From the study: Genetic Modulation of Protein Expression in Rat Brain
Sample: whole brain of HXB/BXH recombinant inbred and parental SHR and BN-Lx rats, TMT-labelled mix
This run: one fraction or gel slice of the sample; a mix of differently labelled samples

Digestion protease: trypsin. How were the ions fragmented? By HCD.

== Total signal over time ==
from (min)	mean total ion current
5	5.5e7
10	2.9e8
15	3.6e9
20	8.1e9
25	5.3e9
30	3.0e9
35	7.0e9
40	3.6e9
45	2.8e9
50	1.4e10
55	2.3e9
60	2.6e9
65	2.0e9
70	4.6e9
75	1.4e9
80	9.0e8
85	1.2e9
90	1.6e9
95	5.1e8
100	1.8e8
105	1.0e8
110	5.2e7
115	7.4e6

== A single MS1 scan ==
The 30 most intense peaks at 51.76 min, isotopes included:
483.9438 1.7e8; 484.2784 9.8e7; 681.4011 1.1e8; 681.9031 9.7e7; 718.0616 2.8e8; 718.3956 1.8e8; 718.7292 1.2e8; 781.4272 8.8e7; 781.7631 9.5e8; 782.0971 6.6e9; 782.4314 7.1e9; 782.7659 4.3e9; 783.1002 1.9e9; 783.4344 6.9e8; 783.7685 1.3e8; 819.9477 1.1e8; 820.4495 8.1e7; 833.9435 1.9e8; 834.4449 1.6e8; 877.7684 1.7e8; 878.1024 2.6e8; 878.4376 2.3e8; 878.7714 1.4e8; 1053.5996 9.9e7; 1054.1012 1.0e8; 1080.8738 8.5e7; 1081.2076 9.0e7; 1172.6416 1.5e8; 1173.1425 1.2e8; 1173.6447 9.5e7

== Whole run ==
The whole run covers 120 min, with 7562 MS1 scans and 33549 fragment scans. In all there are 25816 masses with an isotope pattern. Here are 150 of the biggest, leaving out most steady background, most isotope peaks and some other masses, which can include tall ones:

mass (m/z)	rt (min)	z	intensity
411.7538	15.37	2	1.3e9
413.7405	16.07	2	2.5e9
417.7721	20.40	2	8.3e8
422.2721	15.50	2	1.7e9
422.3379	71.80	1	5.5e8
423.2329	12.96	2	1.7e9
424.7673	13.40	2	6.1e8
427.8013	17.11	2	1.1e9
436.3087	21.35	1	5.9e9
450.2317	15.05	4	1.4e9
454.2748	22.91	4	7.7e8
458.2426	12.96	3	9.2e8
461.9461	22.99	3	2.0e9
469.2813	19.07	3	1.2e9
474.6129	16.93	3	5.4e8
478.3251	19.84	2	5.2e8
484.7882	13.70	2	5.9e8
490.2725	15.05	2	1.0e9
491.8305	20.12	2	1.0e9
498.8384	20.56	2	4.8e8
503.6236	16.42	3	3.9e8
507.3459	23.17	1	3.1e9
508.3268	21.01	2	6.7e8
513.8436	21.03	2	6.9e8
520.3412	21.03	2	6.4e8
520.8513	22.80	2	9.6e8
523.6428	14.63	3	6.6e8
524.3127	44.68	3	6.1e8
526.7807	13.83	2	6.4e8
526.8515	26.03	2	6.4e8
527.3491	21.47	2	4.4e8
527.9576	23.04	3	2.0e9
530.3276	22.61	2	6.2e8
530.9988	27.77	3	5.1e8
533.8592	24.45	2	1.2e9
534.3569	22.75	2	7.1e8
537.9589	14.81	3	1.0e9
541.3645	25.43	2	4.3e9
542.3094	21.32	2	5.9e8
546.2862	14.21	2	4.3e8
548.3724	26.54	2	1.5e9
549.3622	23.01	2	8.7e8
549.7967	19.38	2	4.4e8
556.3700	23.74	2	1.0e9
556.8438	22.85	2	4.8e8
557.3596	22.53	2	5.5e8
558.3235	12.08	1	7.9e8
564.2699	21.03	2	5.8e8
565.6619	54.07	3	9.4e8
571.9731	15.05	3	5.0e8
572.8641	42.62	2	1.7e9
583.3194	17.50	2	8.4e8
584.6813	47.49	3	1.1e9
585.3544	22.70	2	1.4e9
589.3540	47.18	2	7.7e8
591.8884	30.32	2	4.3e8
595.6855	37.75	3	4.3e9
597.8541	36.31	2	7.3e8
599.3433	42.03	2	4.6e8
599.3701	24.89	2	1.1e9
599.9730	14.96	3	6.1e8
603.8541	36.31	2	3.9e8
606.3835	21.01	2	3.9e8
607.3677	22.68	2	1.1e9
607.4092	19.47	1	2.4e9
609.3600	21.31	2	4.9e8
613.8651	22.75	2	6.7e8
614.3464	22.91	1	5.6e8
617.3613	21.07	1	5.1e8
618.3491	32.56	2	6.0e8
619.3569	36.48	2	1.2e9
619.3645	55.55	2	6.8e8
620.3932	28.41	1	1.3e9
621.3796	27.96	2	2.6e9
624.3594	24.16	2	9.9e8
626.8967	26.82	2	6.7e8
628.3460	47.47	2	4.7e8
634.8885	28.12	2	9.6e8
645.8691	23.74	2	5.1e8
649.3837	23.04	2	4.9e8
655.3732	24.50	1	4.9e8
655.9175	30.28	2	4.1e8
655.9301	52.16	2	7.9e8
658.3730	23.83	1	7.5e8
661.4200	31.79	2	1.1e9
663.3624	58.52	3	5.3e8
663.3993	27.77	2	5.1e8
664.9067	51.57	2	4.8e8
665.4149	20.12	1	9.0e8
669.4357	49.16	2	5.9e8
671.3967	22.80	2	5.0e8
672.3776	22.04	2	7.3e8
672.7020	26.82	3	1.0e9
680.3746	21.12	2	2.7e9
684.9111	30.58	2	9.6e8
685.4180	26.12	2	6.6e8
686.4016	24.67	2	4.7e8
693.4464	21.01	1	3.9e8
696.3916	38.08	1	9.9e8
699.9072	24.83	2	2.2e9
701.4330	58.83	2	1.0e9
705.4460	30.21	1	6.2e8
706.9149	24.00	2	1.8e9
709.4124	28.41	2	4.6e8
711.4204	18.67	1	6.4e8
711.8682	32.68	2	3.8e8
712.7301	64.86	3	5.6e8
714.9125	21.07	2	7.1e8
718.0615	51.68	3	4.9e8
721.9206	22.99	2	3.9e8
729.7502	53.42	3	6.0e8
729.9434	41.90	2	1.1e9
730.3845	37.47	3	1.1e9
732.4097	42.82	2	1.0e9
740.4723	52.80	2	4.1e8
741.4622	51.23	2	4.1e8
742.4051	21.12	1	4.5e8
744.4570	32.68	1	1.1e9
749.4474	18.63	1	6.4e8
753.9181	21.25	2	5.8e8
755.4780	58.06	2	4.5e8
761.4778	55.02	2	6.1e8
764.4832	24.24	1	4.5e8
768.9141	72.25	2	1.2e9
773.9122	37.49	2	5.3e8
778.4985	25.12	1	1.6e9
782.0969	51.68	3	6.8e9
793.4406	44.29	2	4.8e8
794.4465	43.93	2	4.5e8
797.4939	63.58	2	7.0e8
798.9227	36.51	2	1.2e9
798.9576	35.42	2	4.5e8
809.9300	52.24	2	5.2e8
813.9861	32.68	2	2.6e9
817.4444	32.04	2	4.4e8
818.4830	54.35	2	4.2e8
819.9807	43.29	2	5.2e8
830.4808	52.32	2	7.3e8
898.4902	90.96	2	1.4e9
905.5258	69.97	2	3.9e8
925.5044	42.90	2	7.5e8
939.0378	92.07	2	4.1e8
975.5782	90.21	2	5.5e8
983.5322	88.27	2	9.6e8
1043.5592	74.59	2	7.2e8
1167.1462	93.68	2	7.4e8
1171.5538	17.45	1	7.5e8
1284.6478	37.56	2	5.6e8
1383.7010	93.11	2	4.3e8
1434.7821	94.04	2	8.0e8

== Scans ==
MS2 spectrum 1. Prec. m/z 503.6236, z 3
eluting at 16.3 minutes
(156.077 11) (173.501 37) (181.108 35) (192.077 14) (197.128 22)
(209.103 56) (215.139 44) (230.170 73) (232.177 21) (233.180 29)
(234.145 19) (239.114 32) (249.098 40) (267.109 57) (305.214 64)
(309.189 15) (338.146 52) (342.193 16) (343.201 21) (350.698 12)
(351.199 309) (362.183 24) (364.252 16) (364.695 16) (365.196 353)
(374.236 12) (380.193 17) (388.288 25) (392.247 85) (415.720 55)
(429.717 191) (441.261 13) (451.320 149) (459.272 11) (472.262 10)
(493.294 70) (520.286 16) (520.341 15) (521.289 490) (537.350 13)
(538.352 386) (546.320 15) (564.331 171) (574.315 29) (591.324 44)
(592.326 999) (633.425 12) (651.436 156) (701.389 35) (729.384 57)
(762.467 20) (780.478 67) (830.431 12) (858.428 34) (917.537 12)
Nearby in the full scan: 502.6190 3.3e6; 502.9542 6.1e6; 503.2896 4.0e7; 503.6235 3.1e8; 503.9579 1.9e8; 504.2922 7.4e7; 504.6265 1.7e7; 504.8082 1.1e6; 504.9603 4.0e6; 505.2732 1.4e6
Candidate sequences: {"[+304.2071]-YQDFLSK[+304.2071]": 0.95}
Source protein: EF-hand calcium binding domain 6 (Efcab6, A0A8I6GEK3)
Ion assignments: 305.214 cleaved tag | 451.320 y1 | 520.341 y2-H2O | 538.352 y2 | 633.425 y3-H2O | 651.436 y3 | 830.431 a4 | 858.428 b4

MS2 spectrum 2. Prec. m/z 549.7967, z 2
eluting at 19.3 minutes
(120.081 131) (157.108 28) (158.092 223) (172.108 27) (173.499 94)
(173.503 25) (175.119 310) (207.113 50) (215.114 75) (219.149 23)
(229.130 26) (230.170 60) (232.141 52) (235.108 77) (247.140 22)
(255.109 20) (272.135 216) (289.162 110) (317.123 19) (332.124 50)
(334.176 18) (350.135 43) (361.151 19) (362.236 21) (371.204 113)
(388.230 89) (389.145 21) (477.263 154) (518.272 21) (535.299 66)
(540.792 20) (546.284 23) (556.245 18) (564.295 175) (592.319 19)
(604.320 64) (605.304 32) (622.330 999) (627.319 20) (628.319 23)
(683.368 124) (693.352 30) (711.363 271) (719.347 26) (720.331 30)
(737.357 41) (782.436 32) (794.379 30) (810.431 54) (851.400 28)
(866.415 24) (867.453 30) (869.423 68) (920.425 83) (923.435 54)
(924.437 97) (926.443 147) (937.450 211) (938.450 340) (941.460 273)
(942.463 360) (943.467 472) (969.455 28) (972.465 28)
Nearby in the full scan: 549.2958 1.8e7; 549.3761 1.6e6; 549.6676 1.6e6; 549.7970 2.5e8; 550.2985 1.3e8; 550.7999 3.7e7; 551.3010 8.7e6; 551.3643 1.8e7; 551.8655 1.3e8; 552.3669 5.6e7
Candidate sequences: {"[+304.2071]-GDSFVGGR": 0.99}
Source protein: Succinate-semialdehyde dehydrogenase, mitochondrial (Aldh5a1, P51650)
Ion assignments: 120.081 imm F | 157.108 y1-H2O | 158.092 y1-NH3 | 175.119 y1 | 207.113 int. SF-CO | 215.114 y2-NH3 | 232.141 y2 | 235.108 int. SF | 272.135 y3-NH3 | 289.162 y3 | 332.124 int. DSF-H2O | 334.176 int. SFV | 350.135 int. DSF | 362.236 b1 | 371.204 y4-NH3 | 388.230 y4 | 477.263 b2 | 518.272 y5-NH3 | 535.299 y5 | 540.792 precursor-H2O^2+ | 546.284 b3-H2O | 564.295 b3 | 604.320 y6-H2O | 605.304 y6-NH3 | 622.330 y6 | 683.368 a4 | 693.352 b4-H2O | 711.363 b4 | 719.347 y7-H2O | 720.331 y7-NH3 | 737.357 y7 | 782.436 a5 | 810.431 b5 | 867.453 b6

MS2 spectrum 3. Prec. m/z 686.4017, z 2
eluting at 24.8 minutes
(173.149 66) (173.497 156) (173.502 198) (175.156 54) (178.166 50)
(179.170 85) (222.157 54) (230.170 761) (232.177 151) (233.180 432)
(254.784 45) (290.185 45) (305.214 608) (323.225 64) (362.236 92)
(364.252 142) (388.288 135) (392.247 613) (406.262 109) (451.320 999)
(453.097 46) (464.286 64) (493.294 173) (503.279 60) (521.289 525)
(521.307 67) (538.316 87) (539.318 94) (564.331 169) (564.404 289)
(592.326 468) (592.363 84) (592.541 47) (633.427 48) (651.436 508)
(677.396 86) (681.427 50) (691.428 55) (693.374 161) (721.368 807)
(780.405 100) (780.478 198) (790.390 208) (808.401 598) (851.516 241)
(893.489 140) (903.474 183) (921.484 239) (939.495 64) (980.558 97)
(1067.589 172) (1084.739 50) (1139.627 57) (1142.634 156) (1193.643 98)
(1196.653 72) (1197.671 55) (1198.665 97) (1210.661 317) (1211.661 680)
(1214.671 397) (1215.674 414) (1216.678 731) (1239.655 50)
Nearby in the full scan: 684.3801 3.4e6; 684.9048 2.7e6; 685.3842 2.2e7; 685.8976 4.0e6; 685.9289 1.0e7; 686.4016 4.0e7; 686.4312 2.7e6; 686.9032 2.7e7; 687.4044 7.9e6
Candidate sequences: {"[+304.2071]-SEAESLK[+304.2071]": 0.99}
Source protein: Guanine nucleotide-binding protein subunit beta-5 (Gnb5, P62882)
Ion assignments: 305.214 cleaved tag | 364.252 a1 | 392.247 b1 | 451.320 y1 | 493.294 a2 | 503.279 b2-H2O | 521.289 b2 | 564.331 a3 | 564.404 y2 | 592.326 b3 | 633.427 y3-H2O | 651.436 y3 | 677.396 precursor-H2O^2+ | 693.374 a4 | 721.368 b4 | 780.405 a5 | 780.478 y4 | 790.390 b5-H2O | 808.401 b5 | 851.516 y5 | 893.489 a6 | 903.474 b6-H2O | 921.484 b6 | 980.558 y6

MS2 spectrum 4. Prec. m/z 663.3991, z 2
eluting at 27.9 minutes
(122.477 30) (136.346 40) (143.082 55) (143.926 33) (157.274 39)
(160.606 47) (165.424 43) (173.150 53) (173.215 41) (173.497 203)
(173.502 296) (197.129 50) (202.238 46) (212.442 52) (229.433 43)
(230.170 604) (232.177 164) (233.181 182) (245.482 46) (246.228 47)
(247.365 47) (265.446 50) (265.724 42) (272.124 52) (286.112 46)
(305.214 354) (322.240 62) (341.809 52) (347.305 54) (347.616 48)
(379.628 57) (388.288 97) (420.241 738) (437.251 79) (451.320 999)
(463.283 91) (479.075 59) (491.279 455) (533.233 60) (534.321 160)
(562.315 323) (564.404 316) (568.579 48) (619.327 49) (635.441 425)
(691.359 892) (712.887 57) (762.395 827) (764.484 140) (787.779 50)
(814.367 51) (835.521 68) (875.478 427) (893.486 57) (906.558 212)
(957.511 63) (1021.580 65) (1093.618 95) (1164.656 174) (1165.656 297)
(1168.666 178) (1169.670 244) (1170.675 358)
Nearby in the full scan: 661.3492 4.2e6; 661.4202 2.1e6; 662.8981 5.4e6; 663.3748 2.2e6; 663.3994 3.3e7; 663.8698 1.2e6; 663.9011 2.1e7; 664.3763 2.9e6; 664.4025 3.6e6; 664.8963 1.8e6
Candidate sequences: {"[+304.2071]-DAAEAIK[+304.2071]": 0.99}
Source protein: Isocitrate dehydrogenase [NADP] cytoplasmic (Idh1, P41562)
Ion assignments: 143.082 int. AA | 272.124 int. AAE | 305.214 cleaved tag | 420.241 b1 | 451.320 y1 | 463.283 a2 | 491.279 b2 | 534.321 a3 | 562.315 b3 | 564.404 y2 | 635.441 y3 | 691.359 b4 | 762.395 b5 | 764.484 y4 | 835.521 y5 | 875.478 b6 | 906.558 y6

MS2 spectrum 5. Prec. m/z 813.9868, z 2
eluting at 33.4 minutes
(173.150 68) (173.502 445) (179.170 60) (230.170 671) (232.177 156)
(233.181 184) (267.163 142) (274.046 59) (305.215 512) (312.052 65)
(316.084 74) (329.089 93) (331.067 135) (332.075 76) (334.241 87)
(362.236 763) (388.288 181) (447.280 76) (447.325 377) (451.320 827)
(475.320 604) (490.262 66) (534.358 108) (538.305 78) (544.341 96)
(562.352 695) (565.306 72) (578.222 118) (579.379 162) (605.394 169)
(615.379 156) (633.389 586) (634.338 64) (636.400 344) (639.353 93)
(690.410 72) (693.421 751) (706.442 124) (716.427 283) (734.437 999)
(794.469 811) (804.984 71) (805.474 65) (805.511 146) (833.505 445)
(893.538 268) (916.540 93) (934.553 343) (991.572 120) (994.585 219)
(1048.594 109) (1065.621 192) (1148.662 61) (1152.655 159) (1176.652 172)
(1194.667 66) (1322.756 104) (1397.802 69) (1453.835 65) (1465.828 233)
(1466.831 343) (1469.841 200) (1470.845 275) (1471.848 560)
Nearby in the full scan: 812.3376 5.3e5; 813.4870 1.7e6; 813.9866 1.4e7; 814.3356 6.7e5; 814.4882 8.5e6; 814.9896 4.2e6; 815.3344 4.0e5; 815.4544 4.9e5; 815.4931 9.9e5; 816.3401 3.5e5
Candidate sequences: {"[+304.2071]-GLSATVTGGQK[+304.2071]": 0.99}
Source protein: Myelin proteolipid protein (Plp1, P60203)
Ion assignments: 305.215 cleaved tag | 334.241 a1 | 362.236 b1 | 447.325 a2 | 451.320 y1 | 475.320 b2 | 534.358 a3 | 544.341 b3-H2O | 562.352 b3 | 579.379 y2 | 605.394 a4 | 615.379 b4-H2O | 633.389 b4 | 636.400 y3 | 693.421 y4 | 706.442 a5 | 716.427 b5-H2O | 734.437 b5 | 794.469 y5 | 804.984 precursor-H2O^2+ | 805.474 precursor-NH3^2+ | 805.511 a6 | 833.505 b6 | 893.538 y6 | 916.540 b7-H2O | 934.553 b7 | 991.572 b8 | 994.585 y7 | 1048.594 b9 | 1065.621 y8 | 1148.662 a10 | 1152.655 y9 | 1176.652 b10

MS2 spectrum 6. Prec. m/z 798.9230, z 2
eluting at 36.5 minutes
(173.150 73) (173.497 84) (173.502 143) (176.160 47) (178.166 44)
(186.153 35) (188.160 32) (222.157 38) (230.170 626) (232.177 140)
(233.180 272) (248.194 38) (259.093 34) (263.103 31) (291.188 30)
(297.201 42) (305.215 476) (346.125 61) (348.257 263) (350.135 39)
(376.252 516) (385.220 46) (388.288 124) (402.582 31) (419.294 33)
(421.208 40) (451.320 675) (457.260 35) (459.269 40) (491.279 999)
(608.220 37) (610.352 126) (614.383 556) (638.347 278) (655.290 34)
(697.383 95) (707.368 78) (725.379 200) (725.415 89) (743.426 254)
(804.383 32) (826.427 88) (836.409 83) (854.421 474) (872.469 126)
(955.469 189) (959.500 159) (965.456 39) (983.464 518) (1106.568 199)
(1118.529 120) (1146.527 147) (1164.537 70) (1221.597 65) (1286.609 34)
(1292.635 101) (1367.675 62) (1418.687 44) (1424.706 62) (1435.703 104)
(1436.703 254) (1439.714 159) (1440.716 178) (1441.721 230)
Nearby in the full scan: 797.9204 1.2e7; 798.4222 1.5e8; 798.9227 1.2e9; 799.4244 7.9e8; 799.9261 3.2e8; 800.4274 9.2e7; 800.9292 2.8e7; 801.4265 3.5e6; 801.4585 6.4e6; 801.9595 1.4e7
Candidate sequences: {"[+304.2071]-ADFSEEYK[+304.2071]": 0.99}
Source protein: 2',3'-cyclic-nucleotide 3'-phosphodiesterase (Cnp, P13233)
Ion assignments: 259.093 int. EE | 263.103 int. DF | 305.215 cleaved tag | 346.125 int. SEE | 348.257 a1 | 350.135 int. DFS | 376.252 b1 | 451.320 y1 | 491.279 b2 | 610.352 a3 | 614.383 y2 | 638.347 b3 | 697.383 a4 | 707.368 b4-H2O | 725.379 b4 | 725.415 y3-H2O | 743.426 y3 | 826.427 a5 | 836.409 b5-H2O | 854.421 b5 | 872.469 y4 | 955.469 a6 | 959.500 y5 | 965.456 b6-H2O | 983.464 b6 | 1106.568 y6 | 1118.529 a7 | 1146.527 b7 | 1221.597 y7

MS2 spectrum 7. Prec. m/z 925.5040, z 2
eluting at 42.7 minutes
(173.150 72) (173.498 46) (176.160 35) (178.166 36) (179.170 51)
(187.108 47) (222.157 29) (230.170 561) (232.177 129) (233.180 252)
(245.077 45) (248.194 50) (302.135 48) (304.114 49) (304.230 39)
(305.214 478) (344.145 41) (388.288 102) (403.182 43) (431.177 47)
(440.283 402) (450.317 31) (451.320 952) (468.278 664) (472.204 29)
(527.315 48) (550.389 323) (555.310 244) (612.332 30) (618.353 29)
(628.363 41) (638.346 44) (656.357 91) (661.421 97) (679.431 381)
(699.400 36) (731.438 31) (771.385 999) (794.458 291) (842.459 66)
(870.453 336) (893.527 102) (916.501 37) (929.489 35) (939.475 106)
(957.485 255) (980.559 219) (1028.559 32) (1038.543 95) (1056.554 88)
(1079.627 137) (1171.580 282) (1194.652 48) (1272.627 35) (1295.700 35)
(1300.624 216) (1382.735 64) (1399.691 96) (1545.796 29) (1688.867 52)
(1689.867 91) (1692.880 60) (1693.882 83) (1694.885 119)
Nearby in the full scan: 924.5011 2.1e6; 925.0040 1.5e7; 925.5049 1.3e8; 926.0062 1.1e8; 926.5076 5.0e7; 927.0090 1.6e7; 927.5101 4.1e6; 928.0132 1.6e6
Candidate sequences: {"[+304.2071]-YSTDVSVDEVK[+304.2071]": 0.99}
Source protein: Glutamate dehydrogenase 1, mitochondrial (Glud1, P10860)
Ion assignments: 187.108 int. VS | 245.077 int. DE | 302.135 int. DVS | 304.114 int. STD | 305.214 cleaved tag | 344.145 int. VDE | 403.182 int. STDV | 431.177 int. SVDE | 440.283 a1 | 451.320 y1 | 468.278 b1 | 527.315 a2 | 550.389 y2 | 555.310 b2 | 628.363 a3 | 638.346 b3-H2O | 656.357 b3 | 661.421 y3-H2O | 679.431 y3 | 771.385 b4 | 794.458 y4 | 842.459 a5 | 870.453 b5 | 893.527 y5 | 916.501 precursor-H2O^2+ | 929.489 a6 | 939.475 b6-H2O | 957.485 b6 | 980.559 y6 | 1028.559 a7 | 1038.543 b7-H2O | 1056.554 b7 | 1079.627 y7 | 1171.580 b8 | 1194.652 y8 | 1272.627 a9 | 1295.700 y9 | 1300.624 b9 | 1382.735 y10 | 1399.691 b10

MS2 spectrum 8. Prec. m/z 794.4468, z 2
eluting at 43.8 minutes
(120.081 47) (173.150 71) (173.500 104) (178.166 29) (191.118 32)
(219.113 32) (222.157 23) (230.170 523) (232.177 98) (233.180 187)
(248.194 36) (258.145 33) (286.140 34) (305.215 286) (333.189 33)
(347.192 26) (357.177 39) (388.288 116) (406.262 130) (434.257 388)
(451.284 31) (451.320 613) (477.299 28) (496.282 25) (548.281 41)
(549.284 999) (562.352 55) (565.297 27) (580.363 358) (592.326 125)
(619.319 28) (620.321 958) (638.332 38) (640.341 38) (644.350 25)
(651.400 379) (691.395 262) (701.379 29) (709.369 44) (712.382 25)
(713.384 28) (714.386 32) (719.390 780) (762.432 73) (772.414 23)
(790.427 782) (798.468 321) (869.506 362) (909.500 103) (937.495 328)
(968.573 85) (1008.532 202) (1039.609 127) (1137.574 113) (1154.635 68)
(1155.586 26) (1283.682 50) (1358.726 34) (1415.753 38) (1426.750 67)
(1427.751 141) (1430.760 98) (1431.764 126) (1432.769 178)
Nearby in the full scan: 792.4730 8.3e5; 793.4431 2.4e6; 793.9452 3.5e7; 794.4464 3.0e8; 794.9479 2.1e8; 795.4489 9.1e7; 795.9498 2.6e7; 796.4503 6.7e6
Candidate sequences: {"[+304.2071]-EDAVAFAEK[+304.2071]": 0.99}
Source protein: NADH dehydrogenase [ubiquinone] iron-sulfur protein 4, mitochondrial (Ndufs4, Q5XIF3)
Ion assignments: 120.081 imm F | 191.118 int. AF-CO | 219.113 int. AF | 286.140 int. DAV | 305.215 cleaved tag | 357.177 int. DAVA | 406.262 a1 | 434.257 b1 | 451.320 y1 | 549.284 b2 | 562.352 y2-H2O | 580.363 y2 | 592.326 a3 | 620.321 b3 | 651.400 y3 | 691.395 a4 | 701.379 b4-H2O | 719.390 b4 | 762.432 a5 | 772.414 b5-H2O | 790.427 b5 | 798.468 y4 | 869.506 y5 | 909.500 a6 | 937.495 b6 | 968.573 y6 | 1008.532 b7 | 1039.609 y7 | 1137.574 b8 | 1154.635 y8

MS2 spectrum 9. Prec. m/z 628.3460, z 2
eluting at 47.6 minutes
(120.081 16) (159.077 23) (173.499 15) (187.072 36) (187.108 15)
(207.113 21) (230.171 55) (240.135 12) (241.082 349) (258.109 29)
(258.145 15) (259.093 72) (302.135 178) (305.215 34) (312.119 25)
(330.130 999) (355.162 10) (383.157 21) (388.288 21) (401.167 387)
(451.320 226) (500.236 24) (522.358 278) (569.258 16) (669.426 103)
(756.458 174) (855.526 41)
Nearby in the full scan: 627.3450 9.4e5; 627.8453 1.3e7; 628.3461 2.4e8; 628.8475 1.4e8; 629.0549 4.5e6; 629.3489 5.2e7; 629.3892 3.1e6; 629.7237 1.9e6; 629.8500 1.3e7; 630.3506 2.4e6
Candidate sequences: {"[+42.0106]-TDAAVSFAK[+304.2071]": 0.99}
Source protein: ADP/ATP translocase 2 (Slc25a5, Q09073)
Ion assignments: 120.081 imm F | 159.077 int. DA-CO | 187.072 int. DA | 187.108 int. VS | 240.135 int. AVS-H2O | 241.082 b2-H2O | 258.109 int. DAA | 258.145 int. AVS | 259.093 b2 | 302.135 a3 | 305.215 cleaved tag | 312.119 b3-H2O | 330.130 b3 | 383.157 b4-H2O | 401.167 b4 | 451.320 y1 | 500.236 b5 | 522.358 y2 | 569.258 b6-H2O | 669.426 y3 | 756.458 y4 | 855.526 y5

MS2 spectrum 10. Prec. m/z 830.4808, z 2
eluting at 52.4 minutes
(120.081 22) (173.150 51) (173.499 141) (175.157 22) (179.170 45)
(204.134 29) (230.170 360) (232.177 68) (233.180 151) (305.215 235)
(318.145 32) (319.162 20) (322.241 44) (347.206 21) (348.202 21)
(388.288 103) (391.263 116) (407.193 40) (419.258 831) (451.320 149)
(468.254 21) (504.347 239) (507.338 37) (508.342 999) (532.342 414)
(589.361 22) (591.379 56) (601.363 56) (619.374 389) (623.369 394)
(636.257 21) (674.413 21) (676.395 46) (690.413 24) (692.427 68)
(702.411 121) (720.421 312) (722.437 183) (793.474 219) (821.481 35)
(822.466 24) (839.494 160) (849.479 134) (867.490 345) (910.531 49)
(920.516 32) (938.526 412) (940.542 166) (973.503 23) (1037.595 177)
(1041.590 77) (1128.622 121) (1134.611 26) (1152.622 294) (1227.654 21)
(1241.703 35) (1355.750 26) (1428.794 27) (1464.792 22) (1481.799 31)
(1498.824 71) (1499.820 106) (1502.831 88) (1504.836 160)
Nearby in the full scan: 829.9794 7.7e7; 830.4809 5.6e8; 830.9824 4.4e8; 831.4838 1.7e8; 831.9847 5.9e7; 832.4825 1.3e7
Candidate sequences: {"[+304.2071]-NLSTFAVDGK[+304.2071]": 0.99}
Source protein: ES1 protein homolog, mitochondrial (P56571)
Ion assignments: 120.081 imm F | 305.215 cleaved tag | 391.263 a1 | 407.193 int. STFA | 419.258 b1 | 451.320 y1 | 504.347 a2 | 508.342 y2 | 532.342 b2 | 591.379 a3 | 601.363 b3-H2O | 619.374 b3 | 623.369 y3 | 692.427 a4 | 702.411 b4-H2O | 720.421 b4 | 722.437 y4 | 793.474 y5 | 821.481 precursor-H2O^2+ | 839.494 a5 | 849.479 b5-H2O | 867.490 b5 | 910.531 a6 | 920.516 b6-H2O | 938.526 b6 | 940.542 y6 | 1037.595 b7 | 1041.590 y7 | 1128.622 y8 | 1134.611 b8-H2O | 1152.622 b8 | 1241.703 y9

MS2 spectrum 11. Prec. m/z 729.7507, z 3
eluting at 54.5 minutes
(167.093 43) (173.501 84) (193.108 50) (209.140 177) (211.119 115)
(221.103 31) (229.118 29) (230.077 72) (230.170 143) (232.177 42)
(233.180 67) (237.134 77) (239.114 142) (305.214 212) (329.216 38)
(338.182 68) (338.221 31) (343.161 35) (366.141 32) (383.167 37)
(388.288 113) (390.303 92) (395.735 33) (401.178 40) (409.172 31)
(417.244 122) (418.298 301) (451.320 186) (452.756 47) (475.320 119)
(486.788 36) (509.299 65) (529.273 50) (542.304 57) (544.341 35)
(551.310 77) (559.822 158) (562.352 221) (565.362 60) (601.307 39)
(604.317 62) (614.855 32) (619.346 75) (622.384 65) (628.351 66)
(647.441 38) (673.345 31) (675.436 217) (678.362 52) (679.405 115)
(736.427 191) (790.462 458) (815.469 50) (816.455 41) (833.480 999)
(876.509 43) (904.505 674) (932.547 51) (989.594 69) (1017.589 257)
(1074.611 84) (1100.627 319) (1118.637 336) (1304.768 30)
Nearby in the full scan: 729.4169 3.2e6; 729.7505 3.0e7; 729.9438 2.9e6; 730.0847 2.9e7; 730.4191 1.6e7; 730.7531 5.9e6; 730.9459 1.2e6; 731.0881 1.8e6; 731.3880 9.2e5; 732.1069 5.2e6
Candidate sequences: {"[+304.2071]-IGSLDNITHVPGGGNK[+304.2071]": 0.99}
Source protein: Microtubule-associated protein tau (Mapt, P19332)
Ion assignments: 209.140 int. HV-CO | 211.119 int. TH-CO | 221.103 int. TH-H2O | 229.118 int. LD | 230.077 int. DN | 237.134 int. HV | 239.114 int. TH | 305.214 cleaved tag | 338.182 int. THV | 343.161 int. LDN | 383.167 int. PGGGN | 390.303 a1 | 417.244 y6^2+ | 418.298 b1 | 451.320 y1 | 475.320 b2 | 544.341 b3-H2O | 562.352 b3 | 565.362 y2 | 619.346 b9-H2O^2+ | 622.384 y3 | 628.351 b9^2+ | 647.441 a4 | 675.436 b4 | 679.405 y4 | 736.427 y5 | 790.462 b5 | 816.455 y6-NH3 | 833.480 y6 | 876.509 a6 | 904.505 b6 | 932.547 y7 | 989.594 a7 | 1017.589 b7 | 1100.627 b8-H2O | 1118.637 b8

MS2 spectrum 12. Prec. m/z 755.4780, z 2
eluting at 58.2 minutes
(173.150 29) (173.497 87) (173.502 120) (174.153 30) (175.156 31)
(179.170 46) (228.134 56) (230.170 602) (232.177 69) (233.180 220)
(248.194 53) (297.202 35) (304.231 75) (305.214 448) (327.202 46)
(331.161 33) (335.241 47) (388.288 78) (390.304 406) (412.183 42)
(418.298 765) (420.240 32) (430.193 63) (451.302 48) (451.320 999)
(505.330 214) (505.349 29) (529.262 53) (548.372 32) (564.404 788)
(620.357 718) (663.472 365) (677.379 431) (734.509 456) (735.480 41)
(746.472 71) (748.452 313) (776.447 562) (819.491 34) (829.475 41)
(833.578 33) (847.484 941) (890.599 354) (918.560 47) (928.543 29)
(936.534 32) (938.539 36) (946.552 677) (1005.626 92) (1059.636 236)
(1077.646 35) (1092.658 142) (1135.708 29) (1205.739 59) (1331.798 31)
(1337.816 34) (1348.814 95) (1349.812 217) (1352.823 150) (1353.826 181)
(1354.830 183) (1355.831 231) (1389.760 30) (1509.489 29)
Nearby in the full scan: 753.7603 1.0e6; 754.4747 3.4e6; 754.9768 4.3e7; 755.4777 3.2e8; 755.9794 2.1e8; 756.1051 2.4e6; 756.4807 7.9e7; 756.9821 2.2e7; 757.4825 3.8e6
Candidate sequences: {"[+304.2071]-LSDGVAVLK[+304.2071]": 0.99}
Source protein: 60 kDa heat shock protein, mitochondrial (Hspd1, P63039)
Ion assignments: 228.134 int. GVA | 305.214 cleaved tag | 327.202 int. GVAV | 390.304 a1 | 418.298 b1 | 451.320 y1 | 505.330 b2 | 564.404 y2 | 620.357 b3 | 663.472 y3 | 677.379 b4 | 734.509 y4 | 746.472 precursor-H2O^2+ | 748.452 a5 | 776.447 b5 | 819.491 a6 | 829.475 b6-H2O | 833.578 y5 | 847.484 b6 | 890.599 y6 | 918.560 a7 | 928.543 b7-H2O | 946.552 b7 | 1005.626 y7 | 1059.636 b8 | 1092.658 y8

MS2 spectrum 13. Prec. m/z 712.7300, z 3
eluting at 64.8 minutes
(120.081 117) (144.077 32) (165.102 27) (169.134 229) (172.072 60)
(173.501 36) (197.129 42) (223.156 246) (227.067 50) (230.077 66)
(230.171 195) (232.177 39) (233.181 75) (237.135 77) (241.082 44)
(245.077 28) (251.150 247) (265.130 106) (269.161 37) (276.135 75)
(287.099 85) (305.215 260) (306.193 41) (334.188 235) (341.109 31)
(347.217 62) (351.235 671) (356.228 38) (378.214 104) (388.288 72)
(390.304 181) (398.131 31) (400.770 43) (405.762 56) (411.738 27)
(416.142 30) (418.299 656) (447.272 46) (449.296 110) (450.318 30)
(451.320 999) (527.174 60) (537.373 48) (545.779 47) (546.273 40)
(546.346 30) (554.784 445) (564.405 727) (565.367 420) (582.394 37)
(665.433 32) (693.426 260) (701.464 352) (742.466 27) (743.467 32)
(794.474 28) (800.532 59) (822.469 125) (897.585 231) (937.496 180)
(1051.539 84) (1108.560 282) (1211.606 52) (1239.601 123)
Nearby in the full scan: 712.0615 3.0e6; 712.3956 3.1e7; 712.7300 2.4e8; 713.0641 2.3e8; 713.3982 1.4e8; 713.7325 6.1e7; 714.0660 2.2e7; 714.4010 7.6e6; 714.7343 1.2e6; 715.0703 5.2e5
Candidate sequences: {"[+304.2071]-LFQEDNGMPVHLK[+304.2071]": 0.99}
Source protein: Cytochrome c oxidase subunit 7A2, mitochondrial (Cox7a2, P35171)
Ion assignments: 120.081 imm F | 144.077 int. NG-CO | 169.134 int. PV-CO | 172.072 int. NG | 197.129 int. PV | 223.156 int. HL-CO | 227.067 int. ED-H2O | 230.077 int. DN | 237.135 int. VH | 245.077 int. ED | 251.150 int. HL | 276.135 int. FQ | 287.099 int. DNG | 305.215 cleaved tag | 334.188 int. PVH | 351.235 y3^2+ | 390.304 a1 | 400.770 y4^2+ | 416.142 int. EDNG | 418.299 b1 | 447.272 int. PVHL | 449.296 y5^2+ | 451.320 y1 | 537.373 a2 | 564.405 y2 | 565.367 b2 | 665.433 a3 | 693.426 b3 | 701.464 y3 | 794.474 a4 | 800.532 y4 | 822.469 b4 | 897.585 y5 | 937.496 b5 | 1051.539 b6 | 1108.560 b7 | 1211.606 a8 | 1239.601 b8

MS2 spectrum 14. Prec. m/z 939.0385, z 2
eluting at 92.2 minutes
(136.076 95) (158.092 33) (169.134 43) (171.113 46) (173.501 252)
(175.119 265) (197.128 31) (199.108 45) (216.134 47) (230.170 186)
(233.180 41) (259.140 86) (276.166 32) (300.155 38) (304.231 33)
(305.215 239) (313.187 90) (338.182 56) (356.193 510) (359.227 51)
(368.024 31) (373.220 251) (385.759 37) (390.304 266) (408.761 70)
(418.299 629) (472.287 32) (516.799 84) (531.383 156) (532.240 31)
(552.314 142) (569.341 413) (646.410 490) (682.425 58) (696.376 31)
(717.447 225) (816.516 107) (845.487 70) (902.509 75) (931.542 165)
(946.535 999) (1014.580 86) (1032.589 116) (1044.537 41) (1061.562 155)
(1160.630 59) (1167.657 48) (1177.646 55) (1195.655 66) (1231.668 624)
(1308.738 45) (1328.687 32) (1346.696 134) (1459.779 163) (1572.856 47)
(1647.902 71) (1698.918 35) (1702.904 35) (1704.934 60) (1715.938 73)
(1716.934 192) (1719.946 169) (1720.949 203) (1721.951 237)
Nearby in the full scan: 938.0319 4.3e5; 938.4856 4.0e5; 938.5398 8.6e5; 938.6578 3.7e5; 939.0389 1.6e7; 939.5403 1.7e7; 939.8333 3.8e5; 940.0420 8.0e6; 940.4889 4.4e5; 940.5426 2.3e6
Candidate sequences: {"[+304.2071]-LLDAVDTYIPVPTR": 0.99}
Source protein: Elongation factor Tu, mitochondrial (Tufm, P85834)
Ion assignments: 136.076 imm Y | 158.092 y1-NH3 | 169.134 int. PV-CO | 171.113 int. AV | 175.119 y1 | 197.128 int. PV | 199.108 int. PT | 259.140 y2-NH3 | 276.166 y2 | 300.155 int. LDA | 305.215 cleaved tag | 356.193 y3-NH3 | 373.220 y3 | 390.304 a1 | 418.299 b1 | 472.287 y4 | 531.383 b2 | 552.314 y5-NH3 | 569.341 y5 | 646.410 b3 | 682.425 y6 | 717.447 b4 | 816.516 b5 | 845.487 y7 | 931.542 b6 | 946.535 y8 | 1014.580 b7-H2O | 1032.589 b7 | 1044.537 y9-NH3 | 1061.562 y9 | 1160.630 y10 | 1167.657 a8 | 1177.646 b8-H2O | 1195.655 b8 | 1231.668 y11 | 1308.738 b9 | 1328.687 y12-H2O | 1346.696 y12 | 1459.779 y13

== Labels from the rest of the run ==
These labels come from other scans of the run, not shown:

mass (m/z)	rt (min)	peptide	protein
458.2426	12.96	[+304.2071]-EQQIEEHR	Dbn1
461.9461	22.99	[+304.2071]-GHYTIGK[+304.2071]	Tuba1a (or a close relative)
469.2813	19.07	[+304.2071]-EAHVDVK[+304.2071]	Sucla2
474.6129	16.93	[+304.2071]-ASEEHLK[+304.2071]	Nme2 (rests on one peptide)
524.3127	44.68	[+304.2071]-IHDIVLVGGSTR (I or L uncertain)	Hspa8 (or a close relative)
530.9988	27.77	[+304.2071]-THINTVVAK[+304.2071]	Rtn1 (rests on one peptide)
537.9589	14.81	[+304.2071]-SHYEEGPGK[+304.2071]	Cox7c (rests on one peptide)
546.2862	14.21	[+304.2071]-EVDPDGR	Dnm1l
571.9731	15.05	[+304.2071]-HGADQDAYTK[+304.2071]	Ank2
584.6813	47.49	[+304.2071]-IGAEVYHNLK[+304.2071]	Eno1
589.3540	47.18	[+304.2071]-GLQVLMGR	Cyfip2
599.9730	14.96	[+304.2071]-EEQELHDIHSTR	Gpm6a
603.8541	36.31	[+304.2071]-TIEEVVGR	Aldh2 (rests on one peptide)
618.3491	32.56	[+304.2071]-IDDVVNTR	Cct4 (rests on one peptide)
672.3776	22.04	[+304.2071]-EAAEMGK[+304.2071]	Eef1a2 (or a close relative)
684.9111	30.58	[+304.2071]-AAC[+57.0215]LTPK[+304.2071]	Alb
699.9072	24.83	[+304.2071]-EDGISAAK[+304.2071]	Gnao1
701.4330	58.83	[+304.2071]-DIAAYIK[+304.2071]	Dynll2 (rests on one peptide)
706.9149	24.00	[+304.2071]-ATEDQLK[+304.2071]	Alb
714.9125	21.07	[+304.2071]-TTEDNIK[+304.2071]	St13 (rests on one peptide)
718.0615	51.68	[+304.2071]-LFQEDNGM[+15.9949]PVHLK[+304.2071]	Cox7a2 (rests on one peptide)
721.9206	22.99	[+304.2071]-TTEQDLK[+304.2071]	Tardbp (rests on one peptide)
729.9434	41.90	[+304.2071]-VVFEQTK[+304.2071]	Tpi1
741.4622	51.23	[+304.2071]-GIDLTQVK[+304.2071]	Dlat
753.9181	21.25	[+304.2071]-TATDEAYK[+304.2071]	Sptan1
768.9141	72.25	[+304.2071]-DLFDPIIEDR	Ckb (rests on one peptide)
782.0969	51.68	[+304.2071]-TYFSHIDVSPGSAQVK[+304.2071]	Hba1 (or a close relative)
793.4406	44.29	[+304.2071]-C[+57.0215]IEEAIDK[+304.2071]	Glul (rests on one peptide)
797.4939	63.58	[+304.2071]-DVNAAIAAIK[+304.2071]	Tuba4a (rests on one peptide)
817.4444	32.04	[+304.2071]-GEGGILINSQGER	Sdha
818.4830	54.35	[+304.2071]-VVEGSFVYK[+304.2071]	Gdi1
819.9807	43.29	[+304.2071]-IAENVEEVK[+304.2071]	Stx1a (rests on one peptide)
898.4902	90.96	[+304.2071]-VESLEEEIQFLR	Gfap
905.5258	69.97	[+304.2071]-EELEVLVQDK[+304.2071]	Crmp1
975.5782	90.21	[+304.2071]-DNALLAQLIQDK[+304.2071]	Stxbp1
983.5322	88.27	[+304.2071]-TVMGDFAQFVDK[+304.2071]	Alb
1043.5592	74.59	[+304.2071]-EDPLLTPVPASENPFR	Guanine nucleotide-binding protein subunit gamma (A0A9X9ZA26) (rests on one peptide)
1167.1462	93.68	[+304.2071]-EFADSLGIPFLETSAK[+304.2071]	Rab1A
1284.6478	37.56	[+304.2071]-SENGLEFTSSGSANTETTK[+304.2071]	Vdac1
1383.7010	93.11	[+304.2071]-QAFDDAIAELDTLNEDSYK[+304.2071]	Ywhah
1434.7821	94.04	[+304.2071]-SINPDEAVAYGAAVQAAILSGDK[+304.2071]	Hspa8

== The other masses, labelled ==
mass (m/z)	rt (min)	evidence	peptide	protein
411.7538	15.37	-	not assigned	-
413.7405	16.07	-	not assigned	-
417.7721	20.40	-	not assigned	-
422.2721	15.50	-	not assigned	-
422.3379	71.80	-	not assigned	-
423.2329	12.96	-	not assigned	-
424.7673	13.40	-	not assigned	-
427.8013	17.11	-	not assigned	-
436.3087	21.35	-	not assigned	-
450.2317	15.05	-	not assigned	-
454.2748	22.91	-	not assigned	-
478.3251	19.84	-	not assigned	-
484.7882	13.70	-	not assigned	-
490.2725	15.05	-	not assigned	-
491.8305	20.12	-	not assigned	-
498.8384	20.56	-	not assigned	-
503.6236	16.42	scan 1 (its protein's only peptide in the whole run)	[+304.2071]-YQDFLSK[+304.2071]	Efcab6 (rests on one peptide)
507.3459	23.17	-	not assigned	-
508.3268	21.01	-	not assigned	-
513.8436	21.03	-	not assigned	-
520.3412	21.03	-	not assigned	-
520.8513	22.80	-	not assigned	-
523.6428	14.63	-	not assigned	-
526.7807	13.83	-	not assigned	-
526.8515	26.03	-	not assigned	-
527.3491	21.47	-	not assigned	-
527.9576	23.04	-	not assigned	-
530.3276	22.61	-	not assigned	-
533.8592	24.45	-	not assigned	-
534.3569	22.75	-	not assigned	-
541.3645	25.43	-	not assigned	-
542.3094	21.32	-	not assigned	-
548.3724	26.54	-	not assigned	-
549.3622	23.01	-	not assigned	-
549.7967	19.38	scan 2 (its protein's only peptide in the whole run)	[+304.2071]-GDSFVGGR	Aldh5a1 (rests on one peptide)
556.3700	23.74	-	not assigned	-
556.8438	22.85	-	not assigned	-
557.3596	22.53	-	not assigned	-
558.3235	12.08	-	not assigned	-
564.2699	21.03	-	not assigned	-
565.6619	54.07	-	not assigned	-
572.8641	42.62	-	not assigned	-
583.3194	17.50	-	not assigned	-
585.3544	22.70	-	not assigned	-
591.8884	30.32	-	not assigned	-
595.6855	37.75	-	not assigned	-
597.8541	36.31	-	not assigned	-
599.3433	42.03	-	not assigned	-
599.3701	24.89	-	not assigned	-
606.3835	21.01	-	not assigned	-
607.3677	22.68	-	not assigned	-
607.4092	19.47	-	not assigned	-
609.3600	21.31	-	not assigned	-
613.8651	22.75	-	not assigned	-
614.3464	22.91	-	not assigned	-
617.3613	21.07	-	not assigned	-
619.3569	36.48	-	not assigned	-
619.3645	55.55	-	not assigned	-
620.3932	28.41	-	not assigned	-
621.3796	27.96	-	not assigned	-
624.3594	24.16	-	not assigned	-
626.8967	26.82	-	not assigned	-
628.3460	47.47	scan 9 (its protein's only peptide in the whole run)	[+42.0106]-TDAAVSFAK[+304.2071]	Slc25a5 (rests on one peptide)
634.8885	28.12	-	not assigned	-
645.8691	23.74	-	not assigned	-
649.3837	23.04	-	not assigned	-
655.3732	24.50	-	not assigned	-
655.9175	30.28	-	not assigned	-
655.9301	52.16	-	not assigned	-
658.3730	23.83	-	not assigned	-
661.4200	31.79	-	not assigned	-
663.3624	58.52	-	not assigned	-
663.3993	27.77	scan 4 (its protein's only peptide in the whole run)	[+304.2071]-DAAEAIK[+304.2071]	Idh1 (rests on one peptide)
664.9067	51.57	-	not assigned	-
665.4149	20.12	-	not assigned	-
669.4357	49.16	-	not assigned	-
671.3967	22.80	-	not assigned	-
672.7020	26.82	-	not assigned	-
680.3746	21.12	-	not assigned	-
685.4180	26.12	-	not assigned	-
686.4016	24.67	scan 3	[+304.2071]-SEAESLK[+304.2071]	Gnb5
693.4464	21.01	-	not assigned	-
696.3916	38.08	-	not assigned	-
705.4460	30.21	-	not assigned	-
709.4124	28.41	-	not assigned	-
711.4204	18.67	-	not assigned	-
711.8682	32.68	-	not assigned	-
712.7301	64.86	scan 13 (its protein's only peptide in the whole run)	[+304.2071]-LFQEDNGMPVHLK[+304.2071]	Cox7a2 (rests on one peptide)
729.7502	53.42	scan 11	[+304.2071]-IGSLDNITHVPGGGNK[+304.2071]	Mapt
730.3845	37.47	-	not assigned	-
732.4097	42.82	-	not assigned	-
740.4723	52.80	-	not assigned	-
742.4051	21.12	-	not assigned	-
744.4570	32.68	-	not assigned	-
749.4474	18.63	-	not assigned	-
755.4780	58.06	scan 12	[+304.2071]-LSDGVAVLK[+304.2071]	Hspd1
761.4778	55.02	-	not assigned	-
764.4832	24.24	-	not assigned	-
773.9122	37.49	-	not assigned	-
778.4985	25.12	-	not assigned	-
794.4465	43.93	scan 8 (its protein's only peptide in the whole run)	[+304.2071]-EDAVAFAEK[+304.2071]	Ndufs4 (rests on one peptide)
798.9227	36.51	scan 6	[+304.2071]-ADFSEEYK[+304.2071]	Cnp
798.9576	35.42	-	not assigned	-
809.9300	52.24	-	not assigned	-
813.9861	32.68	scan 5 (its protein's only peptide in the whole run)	[+304.2071]-GLSATVTGGQK[+304.2071]	Plp1 (rests on one peptide)
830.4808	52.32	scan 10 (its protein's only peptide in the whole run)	[+304.2071]-NLSTFAVDGK[+304.2071]	ES1 protein homolog, mitochondrial (P56571) (rests on one peptide)
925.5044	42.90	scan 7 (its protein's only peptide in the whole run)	[+304.2071]-YSTDVSVDEVK[+304.2071]	Glud1 (rests on one peptide)
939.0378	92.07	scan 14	[+304.2071]-LLDAVDTYIPVPTR	Tufm
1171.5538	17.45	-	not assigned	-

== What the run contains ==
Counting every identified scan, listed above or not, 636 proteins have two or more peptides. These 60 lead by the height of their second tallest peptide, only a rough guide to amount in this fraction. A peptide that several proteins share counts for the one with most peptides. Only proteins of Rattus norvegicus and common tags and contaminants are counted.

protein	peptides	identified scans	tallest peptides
Albumin (Alb, P02770)	9	174	1.8e9 9.6e8 9.6e8
Tubulin alpha-1A chain (Tuba1a, P68370) (or a close relative)	9	53	2.0e9 7.4e8 1.4e7
Heat shock cognate 71 kDa protein (Hspa8, P63018)	11	98	8.0e8 6.1e8 3.3e8
Dihydropyrimidinase-related protein 1 (Crmp1, Q62950)	4	32	1.2e9 3.9e8 2.1e6
Elongation factor Tu, mitochondrial (Tufm, P85834)	6	13	4.1e8 3.7e8 2.3e8
Alpha-enolase (Eno1, P04764)	5	45	1.1e9 3.3e8 1.1e8
Triosephosphate isomerase (Tpi1, P48500)	4	55	1.1e9 3.1e8 6.6e6
Solute carrier family 12 member 5 (Slc12a5, Q63633)	4	26	3.4e8 3.1e8 1.8e8
Glial fibrillary acidic protein (Gfap, P47819)	5	28	1.4e9 2.7e8 1.3e8
Microtubule-associated protein 2 (Map2, P15146)	9	25	3.1e8 2.2e8 8.4e7
V-type proton ATPase catalytic subunit A (Atp6v1a, A0A1W2Q641)	6	9	2.4e8 2.2e8 9.3e6
Ankyrin 2 (Ank2, A0A0G2KAS9)	6	22	5.0e8 1.9e8 4.3e7
Mitochondrial proton/calcium exchanger protein (Letm1, Q5XIN6)	3	15	1.8e8 1.7e8 1.6e7
Neurofilament light polypeptide (Nefl, P19527)	6	17	1.9e8 1.6e8 1.9e7
Synaptosomal-associated protein 25 (Snap25, P60881)	4	41	2.3e8 1.4e8 1.3e7
Contactin-1 (Cntn1, Q63198)	3	16	1.4e8 1.4e8 1.3e7
Calcium/calmodulin-dependent protein kinase type II subunit beta (Camk2b, P08413)	2	11	2.5e8 1.4e8
Sodium/potassium-transporting ATPase subunit alpha-2 (Atp1a2, P06686)	13	41	2.8e8 1.3e8 6.0e7
Succinate--CoA ligase [ADP-forming] subunit beta, mitochondrial (Sucla2, A0A8I6A1U8)	4	35	1.2e9 1.3e8 2.3e7
Guanine nucleotide-binding protein G(o) subunit alpha (Gnao1, P59215)	3	13	2.2e9 1.3e8 1.3e6
Acetyl-CoA acetyltransferase, mitochondrial (Acat1, P17764)	2	13	2.0e8 1.3e8
Actin, cytoplasmic 2 (Actg1, P63259) (or a close relative)	7	109	4.4e9 1.2e8 1.9e7
Syntaxin-1B (Stx1b, P61265)	3	58	2.5e8 1.2e8 1.2e6
Tubulin beta-5 chain (Tubb5, P69897)	7	47	2.6e8 1.2e8 1.6e7
14-3-3 protein eta (Ywhah, P68511)	3	8	4.3e8 1.2e8 4.4e6
Non-selective voltage-gated ion channel VDAC1 (Vdac1, Q9Z2L0)	2	83	5.6e8 1.1e8
Cytoplasmic dynein 1 heavy chain 1 (Dync1h1, P38650)	11	26	3.4e8 1.1e8 5.6e7
Synaptotagmin-2 (Syt2, P29101)	2	3	1.3e8 1.1e8
Paralemmin-1 (Palm, Q920Q0)	3	18	1.8e8 1.0e8 0
Beta-adducin (Add2, Q05764)	4	16	1.3e8 1.0e8 3.1e7
Clathrin light chain B (Cltb, P08082)	2	8	3.5e8 9.8e7
Cytoplasmic dynein 1 light intermediate chain 2 (Dync1li2, Q62698)	2	11	1.3e8 9.5e7
NADH dehydrogenase [ubiquinone] 1 alpha subcomplex subunit 10, mitochondrial (Ndufa10, Q561S0)	2	10	1.6e8 9.2e7
Isoform L of Band 4.1-like protein 1 (Epb41l1, Q9WTP0-2) (or a close relative)	8	20	1.2e8 9.0e7 1.3e7
Plectin (Plec, P30427)	18	60	2.2e8 8.9e7 7.6e7
Dynamin-1-like protein (Dnm1l, O35303)	5	9	4.3e8 8.6e7 1.7e7
Heat shock 70 kDa protein 12A (Hspa12a, A0A8I6A691)	2	11	3.6e8 8.3e7
Spectrin alpha chain, non-erythrocytic 1 (Sptan1, P16086)	7	16	5.8e8 8.2e7 5.9e6
Heat shock 70 kDa protein 4L (Hspa4l, F7F2F3)	4	14	1.4e8 8.0e7 3.1e7
Septin-7 (Septin7, Q9WVC0)	5	9	8.5e7 8.0e7 1.6e7
Neural cell adhesion molecule L1 (L1cam, Q05695)	3	14	2.1e8 7.9e7 2.2e7
Nck-associated protein 1 (Nckap1, P55161)	3	7	2.1e8 7.6e7 4.9e6
Isocitrate dehydrogenase [NADP], mitochondrial (Idh2, P56574)	3	6	1.9e8 7.2e7 1.6e7
Spectrin beta chain (Sptbn1, A6JQC5)	8	35	9.2e7 7.1e7 4.6e7
Drebrin (Dbn1, Q07266)	3	13	9.2e8 6.8e7 6.0e7
Neuron-specific calcium-binding protein hippocalcin (Hpca, P84076) (or a close relative)	3	19	2.3e8 6.7e7 2.4e7
ATP-dependent RNA helicase DDX1 (Ddx1, Q641Y8)	2	4	2.1e8 6.7e7
Heat shock protein HSP 90-alpha (Hsp90aa1, P82995)	6	16	1.1e8 6.5e7 1.6e7
Complement C3 (C3, A6KQR3)	7	16	2.2e8 6.3e7 1.8e7
Septin-9 (Septin9, Q9QZR6)	4	15	8.0e7 5.9e7 3.6e6
Ankyrin-3 (Ank3, O70511)	4	7	1.0e8 5.7e7 8.8e6
Beta-soluble NSF attachment protein (Napb, P85969)	3	86	3.1e8 5.5e7 2.9e7
V-type proton ATPase subunit B, brain isoform (Atp6v1b2, P62815)	4	43	6.9e8 5.5e7 3.3e6
Oxidation resistance protein 1 (Oxr1, A0A0G2K7Y2)	3	8	1.0e8 5.5e7 3.0e6
Sorbitol dehydrogenase (Sord, P27867)	2	5	7.1e7 5.5e7
Synaptobrevin homolog YKT6 (Ykt6, Q5EGY4)	3	6	1.5e8 5.4e7 1.9e6
Glutamate receptor ionotropic, NMDA 1 (Grin1, P35439)	2	5	1.1e8 5.4e7
Neurofilament heavy polypeptide (Nefh, P16884)	3	6	6.1e7 5.0e7 9.7e6
Sorbin and SH3 domain containing 1 (Sorbs1, A0ABK0LDC1)	5	12	4.9e7 4.9e7 3.4e7
Isoform 2 of Core histone macro-H2A.1 (Macroh2a1, Q02874-1)	3	7	2.6e8 4.9e7 9.6e6